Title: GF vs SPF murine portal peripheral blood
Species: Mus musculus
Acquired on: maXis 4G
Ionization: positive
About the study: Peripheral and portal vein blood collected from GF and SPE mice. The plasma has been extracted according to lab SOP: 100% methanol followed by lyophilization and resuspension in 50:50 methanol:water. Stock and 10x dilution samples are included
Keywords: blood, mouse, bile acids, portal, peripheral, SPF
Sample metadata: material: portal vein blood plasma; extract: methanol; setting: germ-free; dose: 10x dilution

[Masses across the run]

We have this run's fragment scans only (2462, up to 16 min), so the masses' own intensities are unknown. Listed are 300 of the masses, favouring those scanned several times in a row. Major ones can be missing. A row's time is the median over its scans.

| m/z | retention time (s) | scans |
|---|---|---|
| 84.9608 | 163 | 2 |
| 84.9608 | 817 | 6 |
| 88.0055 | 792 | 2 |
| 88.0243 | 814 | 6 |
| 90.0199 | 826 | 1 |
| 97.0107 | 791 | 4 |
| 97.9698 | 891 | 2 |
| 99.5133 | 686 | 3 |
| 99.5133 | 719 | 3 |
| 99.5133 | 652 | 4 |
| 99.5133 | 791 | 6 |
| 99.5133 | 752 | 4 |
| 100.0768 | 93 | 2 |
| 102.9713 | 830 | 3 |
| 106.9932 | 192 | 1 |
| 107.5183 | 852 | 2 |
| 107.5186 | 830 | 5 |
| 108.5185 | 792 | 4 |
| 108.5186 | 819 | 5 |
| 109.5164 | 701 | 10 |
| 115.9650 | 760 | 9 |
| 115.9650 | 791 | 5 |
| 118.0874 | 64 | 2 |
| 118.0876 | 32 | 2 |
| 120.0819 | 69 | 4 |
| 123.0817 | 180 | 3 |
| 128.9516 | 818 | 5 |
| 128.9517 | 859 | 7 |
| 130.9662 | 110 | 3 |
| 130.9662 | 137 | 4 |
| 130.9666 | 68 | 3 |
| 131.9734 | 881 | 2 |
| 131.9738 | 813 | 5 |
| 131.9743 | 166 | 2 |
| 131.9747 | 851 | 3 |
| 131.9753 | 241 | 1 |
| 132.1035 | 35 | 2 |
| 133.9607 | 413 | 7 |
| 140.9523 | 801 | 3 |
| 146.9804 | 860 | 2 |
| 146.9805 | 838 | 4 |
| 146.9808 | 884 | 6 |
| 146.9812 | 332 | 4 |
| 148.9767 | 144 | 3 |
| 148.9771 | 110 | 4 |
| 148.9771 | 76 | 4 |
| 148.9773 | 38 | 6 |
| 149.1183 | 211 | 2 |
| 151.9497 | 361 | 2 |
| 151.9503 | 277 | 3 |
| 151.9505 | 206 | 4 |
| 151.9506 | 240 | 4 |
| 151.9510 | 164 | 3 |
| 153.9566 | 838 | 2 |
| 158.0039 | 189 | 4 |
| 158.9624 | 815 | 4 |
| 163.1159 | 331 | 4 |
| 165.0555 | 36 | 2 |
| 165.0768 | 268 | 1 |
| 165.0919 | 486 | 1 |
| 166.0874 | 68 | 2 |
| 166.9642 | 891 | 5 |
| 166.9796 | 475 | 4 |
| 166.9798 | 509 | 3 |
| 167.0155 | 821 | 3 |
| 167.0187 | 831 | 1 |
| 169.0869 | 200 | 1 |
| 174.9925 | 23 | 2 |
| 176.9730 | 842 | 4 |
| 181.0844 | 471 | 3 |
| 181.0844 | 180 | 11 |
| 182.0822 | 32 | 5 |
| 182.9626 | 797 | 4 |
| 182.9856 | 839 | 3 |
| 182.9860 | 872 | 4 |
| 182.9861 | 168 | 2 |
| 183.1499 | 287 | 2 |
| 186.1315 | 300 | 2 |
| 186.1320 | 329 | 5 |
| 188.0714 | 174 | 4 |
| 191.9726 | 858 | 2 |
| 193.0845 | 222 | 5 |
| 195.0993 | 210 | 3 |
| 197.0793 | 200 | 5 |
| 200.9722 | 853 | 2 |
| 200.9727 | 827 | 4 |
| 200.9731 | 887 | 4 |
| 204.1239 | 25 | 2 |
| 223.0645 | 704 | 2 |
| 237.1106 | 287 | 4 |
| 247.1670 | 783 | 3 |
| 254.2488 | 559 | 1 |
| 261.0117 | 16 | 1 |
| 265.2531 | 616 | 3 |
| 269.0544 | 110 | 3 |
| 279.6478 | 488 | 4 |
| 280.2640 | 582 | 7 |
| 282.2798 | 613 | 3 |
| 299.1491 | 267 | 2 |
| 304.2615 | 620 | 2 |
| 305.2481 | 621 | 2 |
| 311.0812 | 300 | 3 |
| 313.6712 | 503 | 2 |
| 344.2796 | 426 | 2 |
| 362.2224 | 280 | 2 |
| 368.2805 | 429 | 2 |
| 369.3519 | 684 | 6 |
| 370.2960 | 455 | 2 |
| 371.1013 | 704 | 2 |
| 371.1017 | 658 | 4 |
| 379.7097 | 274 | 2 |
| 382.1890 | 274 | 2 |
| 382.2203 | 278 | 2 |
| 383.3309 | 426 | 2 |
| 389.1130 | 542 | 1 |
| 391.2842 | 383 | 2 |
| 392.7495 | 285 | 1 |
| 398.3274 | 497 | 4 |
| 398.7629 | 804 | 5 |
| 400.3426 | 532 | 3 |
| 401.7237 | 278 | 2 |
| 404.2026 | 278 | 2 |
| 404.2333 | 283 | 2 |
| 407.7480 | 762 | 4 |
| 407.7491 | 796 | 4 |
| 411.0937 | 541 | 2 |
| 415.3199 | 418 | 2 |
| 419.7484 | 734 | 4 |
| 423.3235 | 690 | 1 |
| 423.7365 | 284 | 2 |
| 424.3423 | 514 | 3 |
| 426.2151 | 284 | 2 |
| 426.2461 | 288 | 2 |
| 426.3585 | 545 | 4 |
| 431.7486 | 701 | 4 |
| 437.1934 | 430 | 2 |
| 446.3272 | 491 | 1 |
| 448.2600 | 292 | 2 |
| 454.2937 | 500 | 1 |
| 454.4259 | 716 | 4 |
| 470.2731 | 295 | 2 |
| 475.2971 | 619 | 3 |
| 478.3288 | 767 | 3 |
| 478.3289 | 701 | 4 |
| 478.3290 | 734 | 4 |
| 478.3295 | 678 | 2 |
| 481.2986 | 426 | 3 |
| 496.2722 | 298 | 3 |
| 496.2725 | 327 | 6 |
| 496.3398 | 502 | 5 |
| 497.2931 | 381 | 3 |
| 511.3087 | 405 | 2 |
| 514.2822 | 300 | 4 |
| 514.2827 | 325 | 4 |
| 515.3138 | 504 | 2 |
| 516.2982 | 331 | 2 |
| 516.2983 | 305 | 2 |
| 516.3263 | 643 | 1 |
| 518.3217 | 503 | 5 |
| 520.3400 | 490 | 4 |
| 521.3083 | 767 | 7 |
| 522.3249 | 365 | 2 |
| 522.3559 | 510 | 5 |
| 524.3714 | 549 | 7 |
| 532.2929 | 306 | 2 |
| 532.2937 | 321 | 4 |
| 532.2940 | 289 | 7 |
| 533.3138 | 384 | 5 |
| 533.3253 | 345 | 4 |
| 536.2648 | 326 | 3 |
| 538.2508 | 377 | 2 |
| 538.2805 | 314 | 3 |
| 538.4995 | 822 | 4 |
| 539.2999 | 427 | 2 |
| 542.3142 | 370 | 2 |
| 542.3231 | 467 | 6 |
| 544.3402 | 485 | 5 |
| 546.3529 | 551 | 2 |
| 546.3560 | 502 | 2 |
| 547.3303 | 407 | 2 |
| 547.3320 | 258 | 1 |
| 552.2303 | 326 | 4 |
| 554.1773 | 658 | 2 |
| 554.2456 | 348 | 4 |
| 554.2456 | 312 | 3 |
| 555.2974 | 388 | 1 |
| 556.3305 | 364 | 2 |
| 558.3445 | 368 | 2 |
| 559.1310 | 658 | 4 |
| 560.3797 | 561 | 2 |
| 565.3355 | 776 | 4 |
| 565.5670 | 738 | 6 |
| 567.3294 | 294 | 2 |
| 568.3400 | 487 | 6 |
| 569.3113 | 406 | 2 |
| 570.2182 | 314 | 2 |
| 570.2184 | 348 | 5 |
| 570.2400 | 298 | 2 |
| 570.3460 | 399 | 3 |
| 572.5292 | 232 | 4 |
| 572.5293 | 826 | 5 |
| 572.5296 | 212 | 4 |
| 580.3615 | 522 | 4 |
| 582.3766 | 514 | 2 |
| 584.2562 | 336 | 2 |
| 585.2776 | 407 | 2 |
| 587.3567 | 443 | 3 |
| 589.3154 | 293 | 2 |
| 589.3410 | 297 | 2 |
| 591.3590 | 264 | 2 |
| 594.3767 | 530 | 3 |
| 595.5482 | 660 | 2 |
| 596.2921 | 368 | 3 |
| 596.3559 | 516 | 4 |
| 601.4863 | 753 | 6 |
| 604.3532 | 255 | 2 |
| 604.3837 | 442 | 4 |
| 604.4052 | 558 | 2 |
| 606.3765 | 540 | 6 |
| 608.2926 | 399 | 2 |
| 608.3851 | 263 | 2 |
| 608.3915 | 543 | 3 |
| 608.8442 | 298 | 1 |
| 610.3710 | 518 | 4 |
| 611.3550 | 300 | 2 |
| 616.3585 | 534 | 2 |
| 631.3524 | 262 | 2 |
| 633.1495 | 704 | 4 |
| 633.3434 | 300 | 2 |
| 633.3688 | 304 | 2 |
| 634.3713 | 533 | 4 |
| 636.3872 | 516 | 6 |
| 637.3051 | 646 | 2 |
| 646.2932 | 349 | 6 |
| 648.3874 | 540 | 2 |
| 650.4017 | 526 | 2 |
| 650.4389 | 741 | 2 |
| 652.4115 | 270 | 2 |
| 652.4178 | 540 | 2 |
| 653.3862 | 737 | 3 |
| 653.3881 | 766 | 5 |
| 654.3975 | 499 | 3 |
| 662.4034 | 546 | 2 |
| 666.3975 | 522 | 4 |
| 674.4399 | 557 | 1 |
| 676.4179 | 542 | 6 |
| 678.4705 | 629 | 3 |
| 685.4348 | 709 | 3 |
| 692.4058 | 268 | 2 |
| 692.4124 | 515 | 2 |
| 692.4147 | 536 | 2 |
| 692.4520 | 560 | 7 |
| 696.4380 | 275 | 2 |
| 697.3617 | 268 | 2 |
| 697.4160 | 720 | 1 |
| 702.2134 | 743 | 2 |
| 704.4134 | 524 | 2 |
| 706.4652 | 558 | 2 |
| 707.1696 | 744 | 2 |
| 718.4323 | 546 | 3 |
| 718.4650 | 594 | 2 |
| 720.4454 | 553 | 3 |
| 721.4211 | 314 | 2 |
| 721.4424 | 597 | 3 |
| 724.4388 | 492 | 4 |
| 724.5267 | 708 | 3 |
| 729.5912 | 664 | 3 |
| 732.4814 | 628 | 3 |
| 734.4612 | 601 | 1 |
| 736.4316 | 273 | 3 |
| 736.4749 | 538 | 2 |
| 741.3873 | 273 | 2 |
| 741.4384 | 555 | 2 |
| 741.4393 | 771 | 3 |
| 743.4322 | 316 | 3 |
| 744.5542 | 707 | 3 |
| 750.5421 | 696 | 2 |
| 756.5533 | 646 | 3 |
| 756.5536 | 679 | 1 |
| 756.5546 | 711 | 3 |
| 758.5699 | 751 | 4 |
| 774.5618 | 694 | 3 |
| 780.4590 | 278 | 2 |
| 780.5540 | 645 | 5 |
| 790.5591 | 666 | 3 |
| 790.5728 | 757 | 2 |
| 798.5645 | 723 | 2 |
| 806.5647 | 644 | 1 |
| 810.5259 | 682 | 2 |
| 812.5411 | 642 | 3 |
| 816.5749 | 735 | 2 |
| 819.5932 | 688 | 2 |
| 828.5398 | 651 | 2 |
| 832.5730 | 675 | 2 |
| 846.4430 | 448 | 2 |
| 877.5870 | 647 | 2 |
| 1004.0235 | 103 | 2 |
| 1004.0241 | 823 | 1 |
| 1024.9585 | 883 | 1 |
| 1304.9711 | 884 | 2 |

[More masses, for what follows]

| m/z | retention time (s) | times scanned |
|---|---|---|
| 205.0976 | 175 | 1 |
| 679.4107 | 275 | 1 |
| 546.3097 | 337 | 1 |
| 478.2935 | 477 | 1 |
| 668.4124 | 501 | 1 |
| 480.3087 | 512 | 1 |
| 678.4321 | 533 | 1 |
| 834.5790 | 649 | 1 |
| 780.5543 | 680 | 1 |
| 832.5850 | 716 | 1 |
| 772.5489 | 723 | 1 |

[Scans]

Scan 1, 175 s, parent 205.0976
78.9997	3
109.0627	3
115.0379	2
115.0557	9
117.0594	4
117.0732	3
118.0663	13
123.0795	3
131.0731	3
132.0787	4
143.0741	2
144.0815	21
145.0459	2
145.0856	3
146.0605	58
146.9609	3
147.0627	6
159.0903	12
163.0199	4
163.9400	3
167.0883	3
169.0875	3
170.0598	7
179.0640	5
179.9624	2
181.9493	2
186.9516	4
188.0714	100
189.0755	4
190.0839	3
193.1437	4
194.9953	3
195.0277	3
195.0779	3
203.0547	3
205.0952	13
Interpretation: Likely Tryptophan, NC(Cc1c[nH]c2ccccc12)C(=O)O (C11H12N2O2, [M+H]+). Confidence 0.81. Likely class: Indoles and derivatives.
Assigned peaks:
  115.0557 C9H7+ loss of C2H6N2O2
  118.0663 C8H8N+ (*c1c[nH]c2ccccc12)
  144.0815 C10H10N+ loss of CH3NO2
  146.0605 C9H8NO+ loss of C2H5NO
  170.0598 C11H8NO+ loss of H2O + NH3
  188.0714 C11H10NO2+ loss of NH3
Structure candidates for C11H12N2O2 [M+H]+, most likely first:
  81% Tryptophan, NC(Cc1c[nH]c2ccccc12)C(=O)O
  19% other

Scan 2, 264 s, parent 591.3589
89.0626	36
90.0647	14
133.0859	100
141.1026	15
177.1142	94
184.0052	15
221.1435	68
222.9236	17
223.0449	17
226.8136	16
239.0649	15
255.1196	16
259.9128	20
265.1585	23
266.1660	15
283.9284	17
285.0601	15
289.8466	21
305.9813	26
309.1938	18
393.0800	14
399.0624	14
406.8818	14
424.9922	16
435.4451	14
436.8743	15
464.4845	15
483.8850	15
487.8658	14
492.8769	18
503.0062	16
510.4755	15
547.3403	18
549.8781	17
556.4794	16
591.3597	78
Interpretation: Likely HO-PEG13-OH, OCCOCCOCCOCCOCCOCCOCCOCCOCCOCCOCCOCCOCCO (C26H54O14, [M+H]+). Much of the strong signal is not assigned to this ion.

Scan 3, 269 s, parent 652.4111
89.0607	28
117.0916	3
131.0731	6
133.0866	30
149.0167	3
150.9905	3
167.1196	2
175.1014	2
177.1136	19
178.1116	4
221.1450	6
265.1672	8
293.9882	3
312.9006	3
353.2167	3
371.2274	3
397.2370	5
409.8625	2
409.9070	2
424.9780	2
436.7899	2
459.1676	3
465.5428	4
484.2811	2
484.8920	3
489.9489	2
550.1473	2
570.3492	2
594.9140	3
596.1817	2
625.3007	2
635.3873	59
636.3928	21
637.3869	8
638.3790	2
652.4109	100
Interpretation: Likely HO-PEG14-OH, OCCOCCOCCOCCOCCOCCOCCOCCOCCOCCOCCOCCOCCOCCO (C28H58O15, [M+NH4]+). Confidence 0.79. Likely class: Organooxygen compounds.
Assigned peaks:
  89.0607 C4H9O2+ (*CCOCCO)
  117.0916 C6H13O2+
  133.0866 C6H13O3+ (*CCOCCOCCO)
  177.1136 C8H17O4+ (*CCOCCOCCOCCO)
  265.1672 C12H25O6+ (*CCOCCOCCOCCOCCOCCO)
  353.2167 C16H33O8+ (*CCOCCOCCOCCOCCOCCOCCOCCO)
  371.2274 C16H35O9+ (*OCCOCCOCCOCCOCCOCCOCCOCCO)
  570.3492 C26H52NO12+
  635.3873 C28H59O15+ loss of NH3
  652.4109 C28H62NO15+ (precursor)
Structure candidates for C28H58O15 [M+NH4]+, most likely first:
  79% HO-PEG14-OH, OCCOCCOCCOCCOCCOCCOCCOCCOCCOCCOCCOCCOCCOCCO
  21% other

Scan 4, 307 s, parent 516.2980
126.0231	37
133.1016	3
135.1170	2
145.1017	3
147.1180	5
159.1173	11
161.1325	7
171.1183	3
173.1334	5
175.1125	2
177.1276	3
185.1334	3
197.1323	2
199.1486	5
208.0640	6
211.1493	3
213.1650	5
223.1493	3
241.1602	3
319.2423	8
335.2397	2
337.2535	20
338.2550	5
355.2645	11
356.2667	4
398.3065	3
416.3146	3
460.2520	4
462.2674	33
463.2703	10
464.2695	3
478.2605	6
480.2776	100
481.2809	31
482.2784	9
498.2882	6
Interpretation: Tentative: taurohyocholic acid (C26H45NO7S, [M+H]+), OC1CCC2(C)C(C1)C(O)C(O)C1C3CCC(C(C)CCC(=O)NCCS(=O)(=O)O)C3(C)CCC12, or a close isomer. Belongs to Steroids and steroid derivatives.
Assigned peaks:
  126.0231 C2H8NO3S+
  133.1016 C10H13+
  135.1170 C10H15+
  145.1017 C11H13+
  147.1180 C11H15+
  159.1173 C12H15+
  161.1325 C12H17+
  173.1334 C13H17+
  175.1125 C12H15O+
  177.1276 C12H17O+
  185.1334 C14H17+
  197.1323 C15H17+
  199.1486 C15H19+
  208.0640 C7H14NO4S+
  211.1493 C16H19+
  213.1650 C16H21+
  223.1493 C17H19+
  241.1602 C17H21O+
  319.2423 C24H31+
  337.2535 C24H33O+
  355.2645 C24H35O2+
  462.2674 C26H40NO4S+ loss of 3 H2O
  480.2776 C26H42NO5S+ loss of 2 H2O

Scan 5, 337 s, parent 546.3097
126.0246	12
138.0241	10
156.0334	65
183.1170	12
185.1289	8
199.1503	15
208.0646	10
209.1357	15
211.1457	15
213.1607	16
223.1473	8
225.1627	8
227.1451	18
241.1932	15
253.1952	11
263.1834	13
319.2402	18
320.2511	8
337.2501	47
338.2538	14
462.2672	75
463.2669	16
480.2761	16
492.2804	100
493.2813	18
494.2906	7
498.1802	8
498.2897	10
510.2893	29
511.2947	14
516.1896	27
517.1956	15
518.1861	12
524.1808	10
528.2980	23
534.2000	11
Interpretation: [M+H]+ of C27H47NO8S; best candidate, uncertain: CC(CCC(=O)NC(CO)CS(=O)(=O)O)C1CCC2C3C(O)CC4CC(O)CCC4(C)C3CC(O)C12C. Confidence 0.59.
Assigned peaks:
  156.0334 C3H10NO4S+
  183.1170 C14H15+
  199.1503 C15H19+
  208.0646 C7H14NO4S+
  209.1357 C13H21S+
  227.1451 C16H19O+
  253.1952 C19H25+
  263.1834 C17H27S+
  492.2804 C27H42NO5S+ loss of 3 H2O
  498.2897 C26H44NO6S+ loss of CH4O2
  510.2893 C27H44NO6S+ loss of 2 H2O
  528.2980 C27H46NO7S+ loss of H2O
Structure candidates for C27H47NO8S [M+H]+, most likely first:
  59% CC(CCC(=O)NC(CO)CS(=O)(=O)O)C1CCC2C3C(O)CC4CC(O)CCC4(C)C3CC(O)C12C
  41% other

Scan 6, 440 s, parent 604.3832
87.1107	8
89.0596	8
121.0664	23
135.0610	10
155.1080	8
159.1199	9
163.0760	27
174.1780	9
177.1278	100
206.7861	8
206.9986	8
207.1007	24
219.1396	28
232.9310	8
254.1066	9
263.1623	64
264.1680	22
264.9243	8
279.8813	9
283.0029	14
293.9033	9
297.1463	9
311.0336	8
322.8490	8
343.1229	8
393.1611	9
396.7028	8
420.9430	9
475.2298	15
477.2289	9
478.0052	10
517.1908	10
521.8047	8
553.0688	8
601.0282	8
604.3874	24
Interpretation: [M+NH4]+ of C34H50O8; probably Cc1cc(CCC(=O)OCCOCCOCCOC(=O)CCc2cc(C)c(O)c(C(C)(C)C)c2)cc(C(C)(C)C)c1O or a near isomer. Confidence 0.75. Likely class: Benzene and substituted derivatives.
Assigned peaks:
  121.0664 C8H9O+
  155.1080 C9H15O2+
  163.0760 C10H11O2+
  177.1278 C12H17O+
  219.1396 C14H19O2+
  604.3874 C34H54NO8+ (precursor)
Structure candidates for C34H50O8 [M+NH4]+, most likely first:
  43% Cc1cc(CCC(=O)OCCOCCOCCOC(=O)CCc2cc(C)c(O)c(C(C)(C)C)c2)cc(C(C)(C)C)c1O
  57% other

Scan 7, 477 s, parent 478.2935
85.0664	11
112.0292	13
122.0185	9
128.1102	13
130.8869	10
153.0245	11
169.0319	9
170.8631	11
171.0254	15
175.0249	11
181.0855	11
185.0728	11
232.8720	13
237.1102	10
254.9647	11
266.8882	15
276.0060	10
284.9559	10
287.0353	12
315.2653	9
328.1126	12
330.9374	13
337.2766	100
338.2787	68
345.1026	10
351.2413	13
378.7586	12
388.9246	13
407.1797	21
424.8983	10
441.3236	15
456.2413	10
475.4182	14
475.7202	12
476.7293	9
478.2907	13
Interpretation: [M+H]+ of LPE 18:2, C23H44NO7P (rule-based lipid annotation).
Assigned peaks:
  337.2766 C21H37O3+
  478.2907 C23H45NO7P+ (precursor)

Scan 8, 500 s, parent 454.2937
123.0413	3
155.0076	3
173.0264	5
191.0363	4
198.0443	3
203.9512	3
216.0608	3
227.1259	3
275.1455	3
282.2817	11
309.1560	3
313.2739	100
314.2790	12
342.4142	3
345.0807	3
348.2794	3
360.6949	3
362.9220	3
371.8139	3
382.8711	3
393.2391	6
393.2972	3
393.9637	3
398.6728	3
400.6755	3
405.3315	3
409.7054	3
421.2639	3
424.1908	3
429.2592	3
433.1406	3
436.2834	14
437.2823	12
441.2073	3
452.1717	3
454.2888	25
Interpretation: [M+H]+ of LPE 16:0, C21H44NO7P (rule-based lipid annotation).
Assigned peaks:
  282.2817 C18H36NO+
  313.2739 C19H37O3+
  436.2834 C21H43NO6P+ loss of H2O

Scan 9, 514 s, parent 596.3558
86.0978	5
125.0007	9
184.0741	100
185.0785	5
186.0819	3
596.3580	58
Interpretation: Probably PC 20:1;O2, C28H54NO10P, as [M+H]+. Confidence 0.76.
Assigned peaks:
  86.0978 C5H12N+
  125.0007 C2H6O4P+
  184.0741 C5H15NO4P+
  596.3580 C28H55NO10P+ (precursor)

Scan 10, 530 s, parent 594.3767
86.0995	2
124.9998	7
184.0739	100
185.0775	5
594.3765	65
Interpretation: Tentatively the lipid PC 21:1;O (C29H56NO9P, [M+H]+). Confidence 0.54.
Assigned peaks:
  124.9998 C2H6O4P+
  184.0739 C5H15NO4P+
  594.3765 C29H57NO9P+ (precursor)

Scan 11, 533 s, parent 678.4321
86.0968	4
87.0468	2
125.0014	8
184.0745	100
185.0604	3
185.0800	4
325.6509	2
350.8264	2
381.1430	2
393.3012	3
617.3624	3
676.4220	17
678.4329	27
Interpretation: Tentatively the lipid PC 26:2;O2 (C34H64NO10P, [M+H]+). Confidence 0.64.
Assigned peaks:
  125.0014 C2H6O4P+
  184.0745 C5H15NO4P+
  678.4329 C34H65NO10P+ (precursor)

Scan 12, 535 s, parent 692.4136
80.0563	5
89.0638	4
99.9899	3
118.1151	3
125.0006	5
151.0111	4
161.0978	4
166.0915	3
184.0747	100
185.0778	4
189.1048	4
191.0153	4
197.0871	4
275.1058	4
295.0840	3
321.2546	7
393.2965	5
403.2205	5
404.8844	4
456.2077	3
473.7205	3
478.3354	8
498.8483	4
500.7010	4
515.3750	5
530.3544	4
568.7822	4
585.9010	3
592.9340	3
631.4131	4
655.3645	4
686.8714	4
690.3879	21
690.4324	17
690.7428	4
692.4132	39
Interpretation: Tentatively the lipid PC 26:3;O3 (C34H62NO11P, [M+H]+). This scan alone may not settle the call. Confidence 0.52.
Assigned peaks:
  125.0006 C2H6O4P+
  184.0747 C5H15NO4P+
  321.2546 C17H38O3P+
  478.3354 C31H44NO3+
  692.4132 C34H63NO11P+ (precursor)

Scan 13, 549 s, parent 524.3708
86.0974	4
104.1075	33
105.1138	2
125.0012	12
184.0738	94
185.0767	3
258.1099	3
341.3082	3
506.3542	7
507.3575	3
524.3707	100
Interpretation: Level 3: LPC 18:0 | C26H54NO7P | [M+H]+.
Assigned peaks:
  104.1075 C5H14NO+
  125.0012 C2H6O4P+
  184.0738 C5H15NO4P+
  524.3707 C26H55NO7P+ (precursor)

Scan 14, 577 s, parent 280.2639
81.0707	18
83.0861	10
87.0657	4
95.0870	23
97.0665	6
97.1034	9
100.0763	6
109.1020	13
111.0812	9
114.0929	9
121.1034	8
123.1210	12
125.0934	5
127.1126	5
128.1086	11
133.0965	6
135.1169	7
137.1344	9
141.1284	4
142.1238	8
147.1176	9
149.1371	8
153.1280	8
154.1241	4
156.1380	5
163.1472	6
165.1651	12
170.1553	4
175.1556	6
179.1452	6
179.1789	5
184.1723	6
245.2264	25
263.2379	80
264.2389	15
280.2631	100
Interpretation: Probably FA 18:2 amide, C18H33NO, as [M+H]+. Confidence 0.83.
Assigned peaks:
  81.0707 C6H9+
  83.0861 C6H11+
  100.0763 C5H10NO+
  109.1020 C8H13+
  111.0812 C7H11O+
  114.0929 C6H12NO+
  127.1126 C8H15O+
  128.1086 C7H14NO+
  135.1169 C10H15+
  141.1284 C9H17O+
  142.1238 C8H16NO+
  147.1176 C11H15+
  153.1280 C10H17O+
  154.1241 C9H16NO+
  156.1380 C9H18NO+
  165.1651 C12H21+
  170.1553 C10H20NO+
  245.2264 C18H29+ loss of H2O + NH3
  263.2379 C18H31O+ loss of NH3
  280.2631 C18H34NO+ (precursor)

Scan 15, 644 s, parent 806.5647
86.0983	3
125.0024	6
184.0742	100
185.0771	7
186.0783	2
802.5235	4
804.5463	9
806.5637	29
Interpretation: Level 3: PC 38:6 | C46H80NO8P | [M+H]+.
Assigned peaks:
  184.0742 C5H15NO4P+
  806.5637 C46H81NO8P+ (precursor)

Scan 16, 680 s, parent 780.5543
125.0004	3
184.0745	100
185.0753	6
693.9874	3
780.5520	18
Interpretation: Level 3: PC 36:5 | C44H78NO8P | [M+H]+. Sum composition; the individual chains are not resolved.
Assigned peaks:
  184.0745 C5H15NO4P+
  780.5520 C44H79NO8P+ (precursor)

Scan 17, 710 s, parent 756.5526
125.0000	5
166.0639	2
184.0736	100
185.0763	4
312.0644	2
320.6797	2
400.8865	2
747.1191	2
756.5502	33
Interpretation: [M+H]+ of PC 34:3, C42H78NO8P (rule-based lipid annotation).
Assigned peaks:
  125.0000 C2H6O4P+
  184.0736 C5H15NO4P+
  756.5502 C42H79NO8P+ (precursor)

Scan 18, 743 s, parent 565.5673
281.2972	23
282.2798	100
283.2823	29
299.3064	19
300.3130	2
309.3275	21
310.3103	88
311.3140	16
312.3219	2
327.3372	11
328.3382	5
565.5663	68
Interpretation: [M+H]+ of C36H72N2O2; probably N-[2-(hexadecanoylamino)ethyl]octadecanamide, CCCCCCCCCCCCCCCCCC(=O)NCCNC(=O)CCCCCCCCCCCCCCC or a near isomer. Confidence 0.73.
Assigned peaks:
  281.2972 C18H37N2+
  282.2798 C18H36NO+
  299.3064 C18H39N2O+
  309.3275 C20H41N2+
  310.3103 C20H40NO+
  327.3372 C20H43N2O+
  565.5663 C36H73N2O2+ (precursor)

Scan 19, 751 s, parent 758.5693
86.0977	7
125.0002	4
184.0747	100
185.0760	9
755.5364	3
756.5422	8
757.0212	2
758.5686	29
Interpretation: Fragments are those of a phosphatidylcholine. Mass fits PC 34:2, C42H80NO8P, as [M+H]+.
Assigned peaks:
  86.0977 C5H12N+
  125.0002 C2H6O4P+
  184.0747 C5H15NO4P+
  758.5686 C42H81NO8P+ (precursor)

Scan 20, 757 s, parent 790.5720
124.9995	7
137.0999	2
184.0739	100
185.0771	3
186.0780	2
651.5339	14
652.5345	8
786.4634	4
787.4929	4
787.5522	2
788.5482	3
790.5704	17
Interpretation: ether phosphatidylcholine; PC O-38:7; C46H80NO7P; [M+H]+.
Assigned peaks:
  124.9995 C2H6O4P+
  184.0739 C5H15NO4P+
  790.5704 C46H81NO7P+ (precursor)

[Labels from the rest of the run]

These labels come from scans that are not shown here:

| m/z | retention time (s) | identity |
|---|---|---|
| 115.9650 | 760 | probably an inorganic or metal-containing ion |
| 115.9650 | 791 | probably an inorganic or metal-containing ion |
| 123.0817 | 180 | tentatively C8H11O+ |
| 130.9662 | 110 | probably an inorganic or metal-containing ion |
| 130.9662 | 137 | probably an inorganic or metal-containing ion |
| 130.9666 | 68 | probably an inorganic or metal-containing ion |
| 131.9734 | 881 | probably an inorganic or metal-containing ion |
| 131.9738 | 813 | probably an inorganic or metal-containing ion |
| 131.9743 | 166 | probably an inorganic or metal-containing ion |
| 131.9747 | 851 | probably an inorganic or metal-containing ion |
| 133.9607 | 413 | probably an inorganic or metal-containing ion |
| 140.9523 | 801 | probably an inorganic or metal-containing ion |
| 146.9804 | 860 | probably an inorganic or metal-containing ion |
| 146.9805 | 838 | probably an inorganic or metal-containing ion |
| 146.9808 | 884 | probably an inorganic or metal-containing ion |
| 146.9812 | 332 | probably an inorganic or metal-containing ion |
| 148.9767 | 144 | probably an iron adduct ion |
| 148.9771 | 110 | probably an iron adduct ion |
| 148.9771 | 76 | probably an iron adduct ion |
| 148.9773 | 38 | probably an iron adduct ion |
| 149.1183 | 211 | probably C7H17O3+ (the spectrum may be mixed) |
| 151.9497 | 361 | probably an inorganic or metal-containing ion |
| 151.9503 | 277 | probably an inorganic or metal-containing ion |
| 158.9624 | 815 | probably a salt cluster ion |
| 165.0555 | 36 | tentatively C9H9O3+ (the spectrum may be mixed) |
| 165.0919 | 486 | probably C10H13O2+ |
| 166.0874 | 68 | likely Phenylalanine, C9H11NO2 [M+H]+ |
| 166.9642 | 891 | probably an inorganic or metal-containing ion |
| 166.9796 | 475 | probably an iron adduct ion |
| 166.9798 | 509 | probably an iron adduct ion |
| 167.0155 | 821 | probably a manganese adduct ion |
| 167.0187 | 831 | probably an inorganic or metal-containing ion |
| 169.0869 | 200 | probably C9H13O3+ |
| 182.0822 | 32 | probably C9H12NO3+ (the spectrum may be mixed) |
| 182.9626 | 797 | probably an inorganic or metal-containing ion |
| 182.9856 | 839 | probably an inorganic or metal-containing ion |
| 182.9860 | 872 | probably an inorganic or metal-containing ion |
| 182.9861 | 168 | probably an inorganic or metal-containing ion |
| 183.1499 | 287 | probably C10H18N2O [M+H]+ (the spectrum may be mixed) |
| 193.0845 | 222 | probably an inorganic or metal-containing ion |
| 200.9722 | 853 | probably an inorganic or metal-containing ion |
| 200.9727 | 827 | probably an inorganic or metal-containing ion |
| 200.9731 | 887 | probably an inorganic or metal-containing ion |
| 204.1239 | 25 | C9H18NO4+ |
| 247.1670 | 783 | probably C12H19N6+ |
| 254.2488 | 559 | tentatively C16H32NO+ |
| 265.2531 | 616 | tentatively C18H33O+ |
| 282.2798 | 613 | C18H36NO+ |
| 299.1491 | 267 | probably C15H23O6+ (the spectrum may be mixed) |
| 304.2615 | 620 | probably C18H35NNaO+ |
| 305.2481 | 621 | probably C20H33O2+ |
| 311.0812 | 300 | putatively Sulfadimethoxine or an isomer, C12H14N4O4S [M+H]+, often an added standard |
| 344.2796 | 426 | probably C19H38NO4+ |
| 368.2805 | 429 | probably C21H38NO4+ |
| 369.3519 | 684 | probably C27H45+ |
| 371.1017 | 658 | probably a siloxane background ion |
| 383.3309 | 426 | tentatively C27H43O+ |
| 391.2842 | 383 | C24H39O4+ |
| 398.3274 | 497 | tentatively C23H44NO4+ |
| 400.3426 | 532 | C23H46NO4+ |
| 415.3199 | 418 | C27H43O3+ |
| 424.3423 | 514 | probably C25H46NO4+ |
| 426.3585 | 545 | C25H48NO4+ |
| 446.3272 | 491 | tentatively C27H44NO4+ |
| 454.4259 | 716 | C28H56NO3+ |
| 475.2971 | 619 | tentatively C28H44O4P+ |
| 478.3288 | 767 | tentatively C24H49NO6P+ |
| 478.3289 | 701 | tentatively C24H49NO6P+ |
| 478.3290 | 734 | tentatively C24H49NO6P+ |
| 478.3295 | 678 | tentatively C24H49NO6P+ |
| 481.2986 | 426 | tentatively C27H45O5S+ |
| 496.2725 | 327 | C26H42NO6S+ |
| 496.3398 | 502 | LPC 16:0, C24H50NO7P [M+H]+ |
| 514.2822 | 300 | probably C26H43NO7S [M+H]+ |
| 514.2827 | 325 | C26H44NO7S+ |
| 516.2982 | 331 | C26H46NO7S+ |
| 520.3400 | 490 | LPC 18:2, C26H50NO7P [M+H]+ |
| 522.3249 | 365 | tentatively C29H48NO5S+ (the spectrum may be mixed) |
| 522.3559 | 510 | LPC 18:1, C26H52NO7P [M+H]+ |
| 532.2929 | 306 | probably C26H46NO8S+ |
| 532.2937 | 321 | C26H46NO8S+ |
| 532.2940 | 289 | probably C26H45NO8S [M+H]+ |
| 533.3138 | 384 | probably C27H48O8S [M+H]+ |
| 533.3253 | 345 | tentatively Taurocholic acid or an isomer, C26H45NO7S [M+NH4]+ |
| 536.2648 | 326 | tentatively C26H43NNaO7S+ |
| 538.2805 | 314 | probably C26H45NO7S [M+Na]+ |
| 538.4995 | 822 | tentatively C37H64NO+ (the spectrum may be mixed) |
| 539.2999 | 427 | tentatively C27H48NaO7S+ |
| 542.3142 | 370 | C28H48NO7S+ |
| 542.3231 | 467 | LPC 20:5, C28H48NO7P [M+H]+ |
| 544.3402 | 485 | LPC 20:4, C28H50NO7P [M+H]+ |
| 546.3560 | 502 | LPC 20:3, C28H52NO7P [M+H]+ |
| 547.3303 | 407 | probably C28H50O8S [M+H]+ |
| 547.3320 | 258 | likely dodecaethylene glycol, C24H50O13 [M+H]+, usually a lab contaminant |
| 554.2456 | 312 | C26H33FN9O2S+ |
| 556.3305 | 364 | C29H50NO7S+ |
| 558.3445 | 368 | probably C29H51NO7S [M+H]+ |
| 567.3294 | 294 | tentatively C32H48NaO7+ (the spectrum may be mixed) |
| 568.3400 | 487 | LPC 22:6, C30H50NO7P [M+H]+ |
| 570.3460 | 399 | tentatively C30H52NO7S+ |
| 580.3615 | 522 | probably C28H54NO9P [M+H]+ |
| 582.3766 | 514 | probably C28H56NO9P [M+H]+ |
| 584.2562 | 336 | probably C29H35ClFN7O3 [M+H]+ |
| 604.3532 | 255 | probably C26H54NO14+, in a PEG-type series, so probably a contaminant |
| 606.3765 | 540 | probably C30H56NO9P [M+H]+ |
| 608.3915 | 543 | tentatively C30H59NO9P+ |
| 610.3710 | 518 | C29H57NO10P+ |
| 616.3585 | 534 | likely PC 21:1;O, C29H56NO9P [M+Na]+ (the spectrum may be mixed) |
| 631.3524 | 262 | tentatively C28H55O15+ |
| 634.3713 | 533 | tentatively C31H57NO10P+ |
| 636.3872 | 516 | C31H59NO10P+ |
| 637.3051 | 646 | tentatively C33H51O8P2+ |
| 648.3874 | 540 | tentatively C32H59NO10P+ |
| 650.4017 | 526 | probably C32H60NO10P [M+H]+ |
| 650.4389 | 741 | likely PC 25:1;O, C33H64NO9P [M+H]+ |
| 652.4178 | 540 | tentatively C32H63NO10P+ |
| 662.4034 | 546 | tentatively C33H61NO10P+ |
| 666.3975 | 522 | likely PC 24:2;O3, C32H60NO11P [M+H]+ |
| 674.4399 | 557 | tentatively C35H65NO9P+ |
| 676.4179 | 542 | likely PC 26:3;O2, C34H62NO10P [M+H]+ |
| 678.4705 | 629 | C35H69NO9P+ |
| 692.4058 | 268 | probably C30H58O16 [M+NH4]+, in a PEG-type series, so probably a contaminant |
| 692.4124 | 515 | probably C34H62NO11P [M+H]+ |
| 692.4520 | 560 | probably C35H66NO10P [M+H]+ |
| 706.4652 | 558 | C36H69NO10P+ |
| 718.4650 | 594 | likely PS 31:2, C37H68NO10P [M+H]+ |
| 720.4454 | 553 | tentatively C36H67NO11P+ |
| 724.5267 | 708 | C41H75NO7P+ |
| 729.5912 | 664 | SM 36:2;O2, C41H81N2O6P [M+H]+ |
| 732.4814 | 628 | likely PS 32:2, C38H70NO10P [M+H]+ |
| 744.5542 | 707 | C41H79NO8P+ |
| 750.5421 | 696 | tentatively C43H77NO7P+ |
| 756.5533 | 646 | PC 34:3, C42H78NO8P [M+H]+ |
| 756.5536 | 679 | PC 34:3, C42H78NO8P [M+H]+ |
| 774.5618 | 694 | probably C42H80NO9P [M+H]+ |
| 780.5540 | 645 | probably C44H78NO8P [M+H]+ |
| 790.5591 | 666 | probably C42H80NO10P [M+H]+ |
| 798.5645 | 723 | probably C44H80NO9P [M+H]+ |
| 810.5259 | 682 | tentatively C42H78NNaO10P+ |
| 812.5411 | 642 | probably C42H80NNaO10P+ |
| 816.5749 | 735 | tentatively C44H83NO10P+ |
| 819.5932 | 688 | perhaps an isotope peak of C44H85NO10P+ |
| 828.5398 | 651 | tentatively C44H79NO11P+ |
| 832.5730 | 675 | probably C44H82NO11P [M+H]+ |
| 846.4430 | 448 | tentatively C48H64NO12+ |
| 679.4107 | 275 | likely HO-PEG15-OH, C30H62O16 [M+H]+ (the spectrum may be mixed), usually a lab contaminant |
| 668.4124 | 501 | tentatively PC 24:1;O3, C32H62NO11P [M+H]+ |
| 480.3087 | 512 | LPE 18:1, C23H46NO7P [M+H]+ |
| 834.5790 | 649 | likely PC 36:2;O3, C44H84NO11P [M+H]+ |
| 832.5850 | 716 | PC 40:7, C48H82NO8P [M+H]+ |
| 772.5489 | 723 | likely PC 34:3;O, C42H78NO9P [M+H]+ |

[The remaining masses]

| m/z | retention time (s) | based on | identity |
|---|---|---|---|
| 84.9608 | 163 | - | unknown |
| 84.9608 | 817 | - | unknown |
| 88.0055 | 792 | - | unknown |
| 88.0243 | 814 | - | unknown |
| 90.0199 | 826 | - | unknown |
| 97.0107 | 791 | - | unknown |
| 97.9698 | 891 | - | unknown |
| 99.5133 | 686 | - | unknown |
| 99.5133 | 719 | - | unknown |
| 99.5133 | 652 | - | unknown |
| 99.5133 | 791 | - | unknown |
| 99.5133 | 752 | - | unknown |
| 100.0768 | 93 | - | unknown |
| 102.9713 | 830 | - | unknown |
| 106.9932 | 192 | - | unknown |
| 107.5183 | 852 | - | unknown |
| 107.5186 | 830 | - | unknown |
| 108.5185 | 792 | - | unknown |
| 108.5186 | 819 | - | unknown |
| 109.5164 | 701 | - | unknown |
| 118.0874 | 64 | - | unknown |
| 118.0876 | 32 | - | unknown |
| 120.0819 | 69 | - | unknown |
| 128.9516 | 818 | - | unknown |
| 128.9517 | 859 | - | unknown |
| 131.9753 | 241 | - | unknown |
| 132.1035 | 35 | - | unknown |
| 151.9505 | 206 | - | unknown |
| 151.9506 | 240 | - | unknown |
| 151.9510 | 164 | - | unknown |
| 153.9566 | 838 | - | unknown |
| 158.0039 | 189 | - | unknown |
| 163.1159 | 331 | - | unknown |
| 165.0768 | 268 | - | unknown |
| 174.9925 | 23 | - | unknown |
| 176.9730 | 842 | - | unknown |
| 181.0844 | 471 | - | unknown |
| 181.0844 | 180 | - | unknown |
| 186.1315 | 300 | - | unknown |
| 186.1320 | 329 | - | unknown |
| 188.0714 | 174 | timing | probably [M+H-NH3]+ of the molecule that gives 205.0976 (likely Tryptophan) |
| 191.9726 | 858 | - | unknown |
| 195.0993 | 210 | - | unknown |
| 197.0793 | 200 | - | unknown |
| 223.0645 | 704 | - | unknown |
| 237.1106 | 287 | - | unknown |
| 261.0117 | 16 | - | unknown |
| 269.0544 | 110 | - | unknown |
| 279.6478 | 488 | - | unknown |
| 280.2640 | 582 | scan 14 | likely FA 18:2 amide, C18H33NO [M+H]+ |
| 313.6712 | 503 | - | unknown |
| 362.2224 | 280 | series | probably a PEG-type polymer or detergent, in a series with steps of C2H4O |
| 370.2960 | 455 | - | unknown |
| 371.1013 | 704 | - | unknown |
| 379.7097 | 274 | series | probably a PEG-type polymer or detergent, in a series with steps of C2H4O |
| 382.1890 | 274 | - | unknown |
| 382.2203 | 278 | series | probably a PEG-type polymer or detergent, in a series with steps of C2H4O |
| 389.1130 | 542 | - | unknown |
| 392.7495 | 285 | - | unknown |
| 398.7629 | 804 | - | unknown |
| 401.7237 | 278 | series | probably a PEG-type polymer or detergent, in a series with steps of C2H4O |
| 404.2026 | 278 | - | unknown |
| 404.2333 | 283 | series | probably a PEG-type polymer or detergent, in a series with steps of C2H4O |
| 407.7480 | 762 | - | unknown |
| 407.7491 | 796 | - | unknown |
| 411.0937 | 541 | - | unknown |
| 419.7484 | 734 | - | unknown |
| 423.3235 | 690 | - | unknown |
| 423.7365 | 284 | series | probably a PEG-type polymer or detergent, in a series with steps of C2H4O |
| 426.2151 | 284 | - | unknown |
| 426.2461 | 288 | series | probably a PEG-type polymer or detergent, in a series with steps of C2H4O |
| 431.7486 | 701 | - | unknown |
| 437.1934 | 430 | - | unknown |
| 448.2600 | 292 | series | probably a PEG-type polymer or detergent, in a series with steps of C2H4O |
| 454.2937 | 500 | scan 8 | LPE 16:0, C21H44NO7P [M+H]+ |
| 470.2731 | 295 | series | probably a PEG-type polymer or detergent, in a series with steps of C2H4O |
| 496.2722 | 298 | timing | probably [M+H-H2O]+ of the molecule that gives 514.2822 (C26H43NO7S) |
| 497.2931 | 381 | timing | probably [M+H-2H2O]+ of the molecule that gives 533.3138 (C27H48O8S) |
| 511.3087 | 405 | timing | probably [M+H-2H2O]+ of the molecule that gives 547.3303 (C28H50O8S) |
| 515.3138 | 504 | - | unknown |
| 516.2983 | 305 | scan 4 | tentatively taurohyocholic acid or an isomer, C26H45NO7S [M+H]+ |
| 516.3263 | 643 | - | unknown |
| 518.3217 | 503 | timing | probably [M+Na]+ of the molecule that gives 496.3398 (LPC 16:0) |
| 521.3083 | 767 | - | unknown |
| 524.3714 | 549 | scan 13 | LPC 18:0, C26H54NO7P [M+H]+ |
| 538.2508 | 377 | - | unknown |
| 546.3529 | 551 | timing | probably [M+Na]+ of the molecule that gives 524.3714 (LPC 18:0) |
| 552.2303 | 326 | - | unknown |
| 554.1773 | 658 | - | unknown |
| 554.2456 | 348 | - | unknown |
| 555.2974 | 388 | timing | probably [M+Na]+ of the molecule that gives 533.3138 (C27H48O8S) |
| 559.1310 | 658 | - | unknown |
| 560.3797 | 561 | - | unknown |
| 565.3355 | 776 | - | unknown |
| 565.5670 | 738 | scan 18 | likely N-[2-(hexadecanoylamino)ethyl]octadecanamide or an isomer, C36H72N2O2 [M+H]+, usually a lab contaminant |
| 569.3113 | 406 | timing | probably [M+Na]+ of the molecule that gives 547.3303 (C28H50O8S) |
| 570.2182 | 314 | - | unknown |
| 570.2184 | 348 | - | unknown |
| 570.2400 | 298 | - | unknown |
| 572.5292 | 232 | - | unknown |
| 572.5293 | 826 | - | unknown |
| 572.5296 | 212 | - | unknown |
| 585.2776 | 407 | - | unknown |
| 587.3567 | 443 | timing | probably [M+H]+ of the molecule that gives 604.3837 (C34H50O8), usually a lab contaminant |
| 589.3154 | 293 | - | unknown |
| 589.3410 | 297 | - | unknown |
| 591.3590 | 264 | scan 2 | likely HO-PEG13-OH, C26H54O14 [M+H]+ (the spectrum may be mixed), usually a lab contaminant |
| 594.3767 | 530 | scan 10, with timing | probably [M+H]+ of the molecule that gives 616.3585 (likely PC 21:1;O) |
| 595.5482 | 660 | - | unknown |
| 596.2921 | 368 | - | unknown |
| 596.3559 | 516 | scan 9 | likely PC 20:1;O2, C28H54NO10P [M+H]+ |
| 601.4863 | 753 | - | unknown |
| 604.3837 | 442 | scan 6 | likely Cc1cc(CCC(=O)OCCOCCOCCOC(=O)CCc2cc(C)c(O)c(C(C)(C)C)c2)cc(C(C)(C)C)c1O or an isomer, C34H50O8 [M+NH4]+, usually a lab contaminant |
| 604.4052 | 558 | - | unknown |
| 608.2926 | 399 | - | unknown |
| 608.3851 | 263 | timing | probably [M+NH4]+ of the molecule that gives 591.3590 (likely HO-PEG13-OH), usually a lab contaminant |
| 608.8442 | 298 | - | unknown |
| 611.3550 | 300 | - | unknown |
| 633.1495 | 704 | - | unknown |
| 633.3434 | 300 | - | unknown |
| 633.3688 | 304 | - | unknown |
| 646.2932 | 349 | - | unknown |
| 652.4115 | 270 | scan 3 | likely HO-PEG14-OH, C28H58O15 [M+NH4]+, usually a lab contaminant |
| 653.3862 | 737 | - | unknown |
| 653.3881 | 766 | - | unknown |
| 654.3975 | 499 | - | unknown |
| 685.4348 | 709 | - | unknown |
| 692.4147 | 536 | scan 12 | tentatively PC 26:3;O3, C34H62NO11P [M+H]+ |
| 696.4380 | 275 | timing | probably [M+NH4]+ of the molecule that gives 679.4107 (likely HO-PEG15-OH), usually a lab contaminant |
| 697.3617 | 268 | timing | probably [M+Na]+ of the molecule that gives 692.4058 (C30H58O16), in a PEG-type series, so probably a contaminant |
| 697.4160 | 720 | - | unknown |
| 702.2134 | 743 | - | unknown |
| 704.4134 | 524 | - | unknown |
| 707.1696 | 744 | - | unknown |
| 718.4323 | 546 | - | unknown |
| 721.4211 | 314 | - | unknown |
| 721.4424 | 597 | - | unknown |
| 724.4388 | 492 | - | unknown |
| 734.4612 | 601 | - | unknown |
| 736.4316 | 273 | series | probably a PEG-type polymer or detergent, in a series with steps of C2H4O |
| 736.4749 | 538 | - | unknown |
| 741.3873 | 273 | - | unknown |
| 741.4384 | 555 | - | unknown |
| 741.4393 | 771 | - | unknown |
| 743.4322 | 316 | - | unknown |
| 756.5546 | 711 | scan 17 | PC 34:3, C42H78NO8P [M+H]+ |
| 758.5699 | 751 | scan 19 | PC 34:2, C42H80NO8P [M+H]+ |
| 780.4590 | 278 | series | probably a PEG-type polymer or detergent, in a series with steps of C2H4O |
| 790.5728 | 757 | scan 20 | PC O-38:7, C46H80NO7P [M+H]+ |
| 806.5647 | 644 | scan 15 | PC 38:6, C46H80NO8P [M+H]+ |
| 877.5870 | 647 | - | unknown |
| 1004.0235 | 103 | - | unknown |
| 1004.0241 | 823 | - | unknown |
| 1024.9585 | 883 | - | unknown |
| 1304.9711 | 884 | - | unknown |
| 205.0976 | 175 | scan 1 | likely Tryptophan, C11H12N2O2 [M+H]+ |
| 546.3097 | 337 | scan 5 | tentatively CC(CCC(=O)NC(CO)CS(=O)(=O)O)C1CCC2C3C(O)CC4CC(O)CCC4(C)C3CC(O)C12C, C27H47NO8S [M+H]+ |
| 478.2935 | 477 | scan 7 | LPE 18:2, C23H44NO7P [M+H]+ |
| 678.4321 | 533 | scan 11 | tentatively PC 26:2;O2, C34H64NO10P [M+H]+ |
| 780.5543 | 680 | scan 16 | PC 36:5, C44H78NO8P [M+H]+ |

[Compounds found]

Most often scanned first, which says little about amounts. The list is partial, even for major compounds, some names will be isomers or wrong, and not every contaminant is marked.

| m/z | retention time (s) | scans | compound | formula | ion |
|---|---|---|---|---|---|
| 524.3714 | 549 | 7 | LPC 18:0 | C26H54NO7P | [M+H]+ |
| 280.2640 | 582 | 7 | likely FA 18:2 amide | C18H33NO | [M+H]+ |
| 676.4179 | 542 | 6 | likely PC 26:3;O2 | C34H62NO10P | [M+H]+ |
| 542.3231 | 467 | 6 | LPC 20:5 | C28H48NO7P | [M+H]+ |
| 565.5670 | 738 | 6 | likely N-[2-(hexadecanoylamino)ethyl]octadecanamide or an isomer, usually a lab contaminant | C36H72N2O2 | [M+H]+ |
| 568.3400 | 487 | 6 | LPC 22:6 | C30H50NO7P | [M+H]+ |
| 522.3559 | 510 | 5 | LPC 18:1 | C26H52NO7P | [M+H]+ |
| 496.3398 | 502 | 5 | LPC 16:0 | C24H50NO7P | [M+H]+ |
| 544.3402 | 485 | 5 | LPC 20:4 | C28H50NO7P | [M+H]+ |
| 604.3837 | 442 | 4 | likely Cc1cc(CCC(=O)OCCOCCOCCOC(=O)CCc2cc(C)c(O)c(C(C)(C)C)c2)cc(C(C)(C)C)c1O or an isomer, usually a lab contaminant | C34H50O8 | [M+NH4]+ |
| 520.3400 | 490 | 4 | LPC 18:2 | C26H50NO7P | [M+H]+ |
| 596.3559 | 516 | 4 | likely PC 20:1;O2 | C28H54NO10P | [M+H]+ |
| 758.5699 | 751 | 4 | PC 34:2 | C42H80NO8P | [M+H]+ |
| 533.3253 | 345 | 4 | tentatively Taurocholic acid or an isomer | C26H45NO7S | [M+NH4]+ |
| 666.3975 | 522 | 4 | likely PC 24:2;O3 | C32H60NO11P | [M+H]+ |
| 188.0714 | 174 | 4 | likely Tryptophan | C11H12N2O2 | probably [M+H-NH3]+ |
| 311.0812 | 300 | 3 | putatively Sulfadimethoxine or an isomer, often an added standard | C12H14N4O4S | [M+H]+ |
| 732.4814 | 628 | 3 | likely PS 32:2 | C38H70NO10P | [M+H]+ |
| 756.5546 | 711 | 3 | PC 34:3 | C42H78NO8P | [M+H]+ |
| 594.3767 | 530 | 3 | likely PC 21:1;O (the spectrum may be mixed) | C29H56NO9P | probably [M+H]+ |
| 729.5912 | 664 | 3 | SM 36:2;O2 | C41H81N2O6P | [M+H]+ |
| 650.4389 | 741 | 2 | likely PC 25:1;O | C33H64NO9P | [M+H]+ |
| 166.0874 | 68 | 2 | likely Phenylalanine | C9H11NO2 | [M+H]+ |
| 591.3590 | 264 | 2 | likely HO-PEG13-OH (the spectrum may be mixed), usually a lab contaminant | C26H54O14 | [M+H]+ |
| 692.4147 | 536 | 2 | tentatively PC 26:3;O3 | C34H62NO11P | [M+H]+ |
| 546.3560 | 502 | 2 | LPC 20:3 | C28H52NO7P | [M+H]+ |
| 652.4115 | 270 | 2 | likely HO-PEG14-OH, usually a lab contaminant | C28H58O15 | [M+NH4]+ |
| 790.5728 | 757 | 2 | PC O-38:7 | C46H80NO7P | [M+H]+ |
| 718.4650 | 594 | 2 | likely PS 31:2 | C37H68NO10P | [M+H]+ |
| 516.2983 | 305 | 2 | tentatively taurohyocholic acid or an isomer | C26H45NO7S | [M+H]+ |
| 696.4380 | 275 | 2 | likely HO-PEG15-OH (the spectrum may be mixed), usually a lab contaminant | C30H62O16 | probably [M+NH4]+ |
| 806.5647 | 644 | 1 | PC 38:6 | C46H80NO8P | [M+H]+ |
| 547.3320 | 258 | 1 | likely dodecaethylene glycol, usually a lab contaminant | C24H50O13 | [M+H]+ |
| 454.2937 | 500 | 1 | LPE 16:0 | C21H44NO7P | [M+H]+ |
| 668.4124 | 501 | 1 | tentatively PC 24:1;O3 | C32H62NO11P | [M+H]+ |
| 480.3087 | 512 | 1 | LPE 18:1 | C23H46NO7P | [M+H]+ |
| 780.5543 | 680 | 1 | PC 36:5 | C44H78NO8P | [M+H]+ |
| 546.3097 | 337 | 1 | tentatively CC(CCC(=O)NC(CO)CS(=O)(=O)O)C1CCC2C3C(O)CC4CC(O)CCC4(C)C3CC(O)C12C | C27H47NO8S | [M+H]+ |
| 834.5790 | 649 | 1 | likely PC 36:2;O3 | C44H84NO11P | [M+H]+ |
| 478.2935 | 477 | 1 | LPE 18:2 | C23H44NO7P | [M+H]+ |
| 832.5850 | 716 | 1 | PC 40:7 | C48H82NO8P | [M+H]+ |
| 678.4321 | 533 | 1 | tentatively PC 26:2;O2 | C34H64NO10P | [M+H]+ |
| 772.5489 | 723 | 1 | likely PC 34:3;O | C42H78NO9P | [M+H]+ |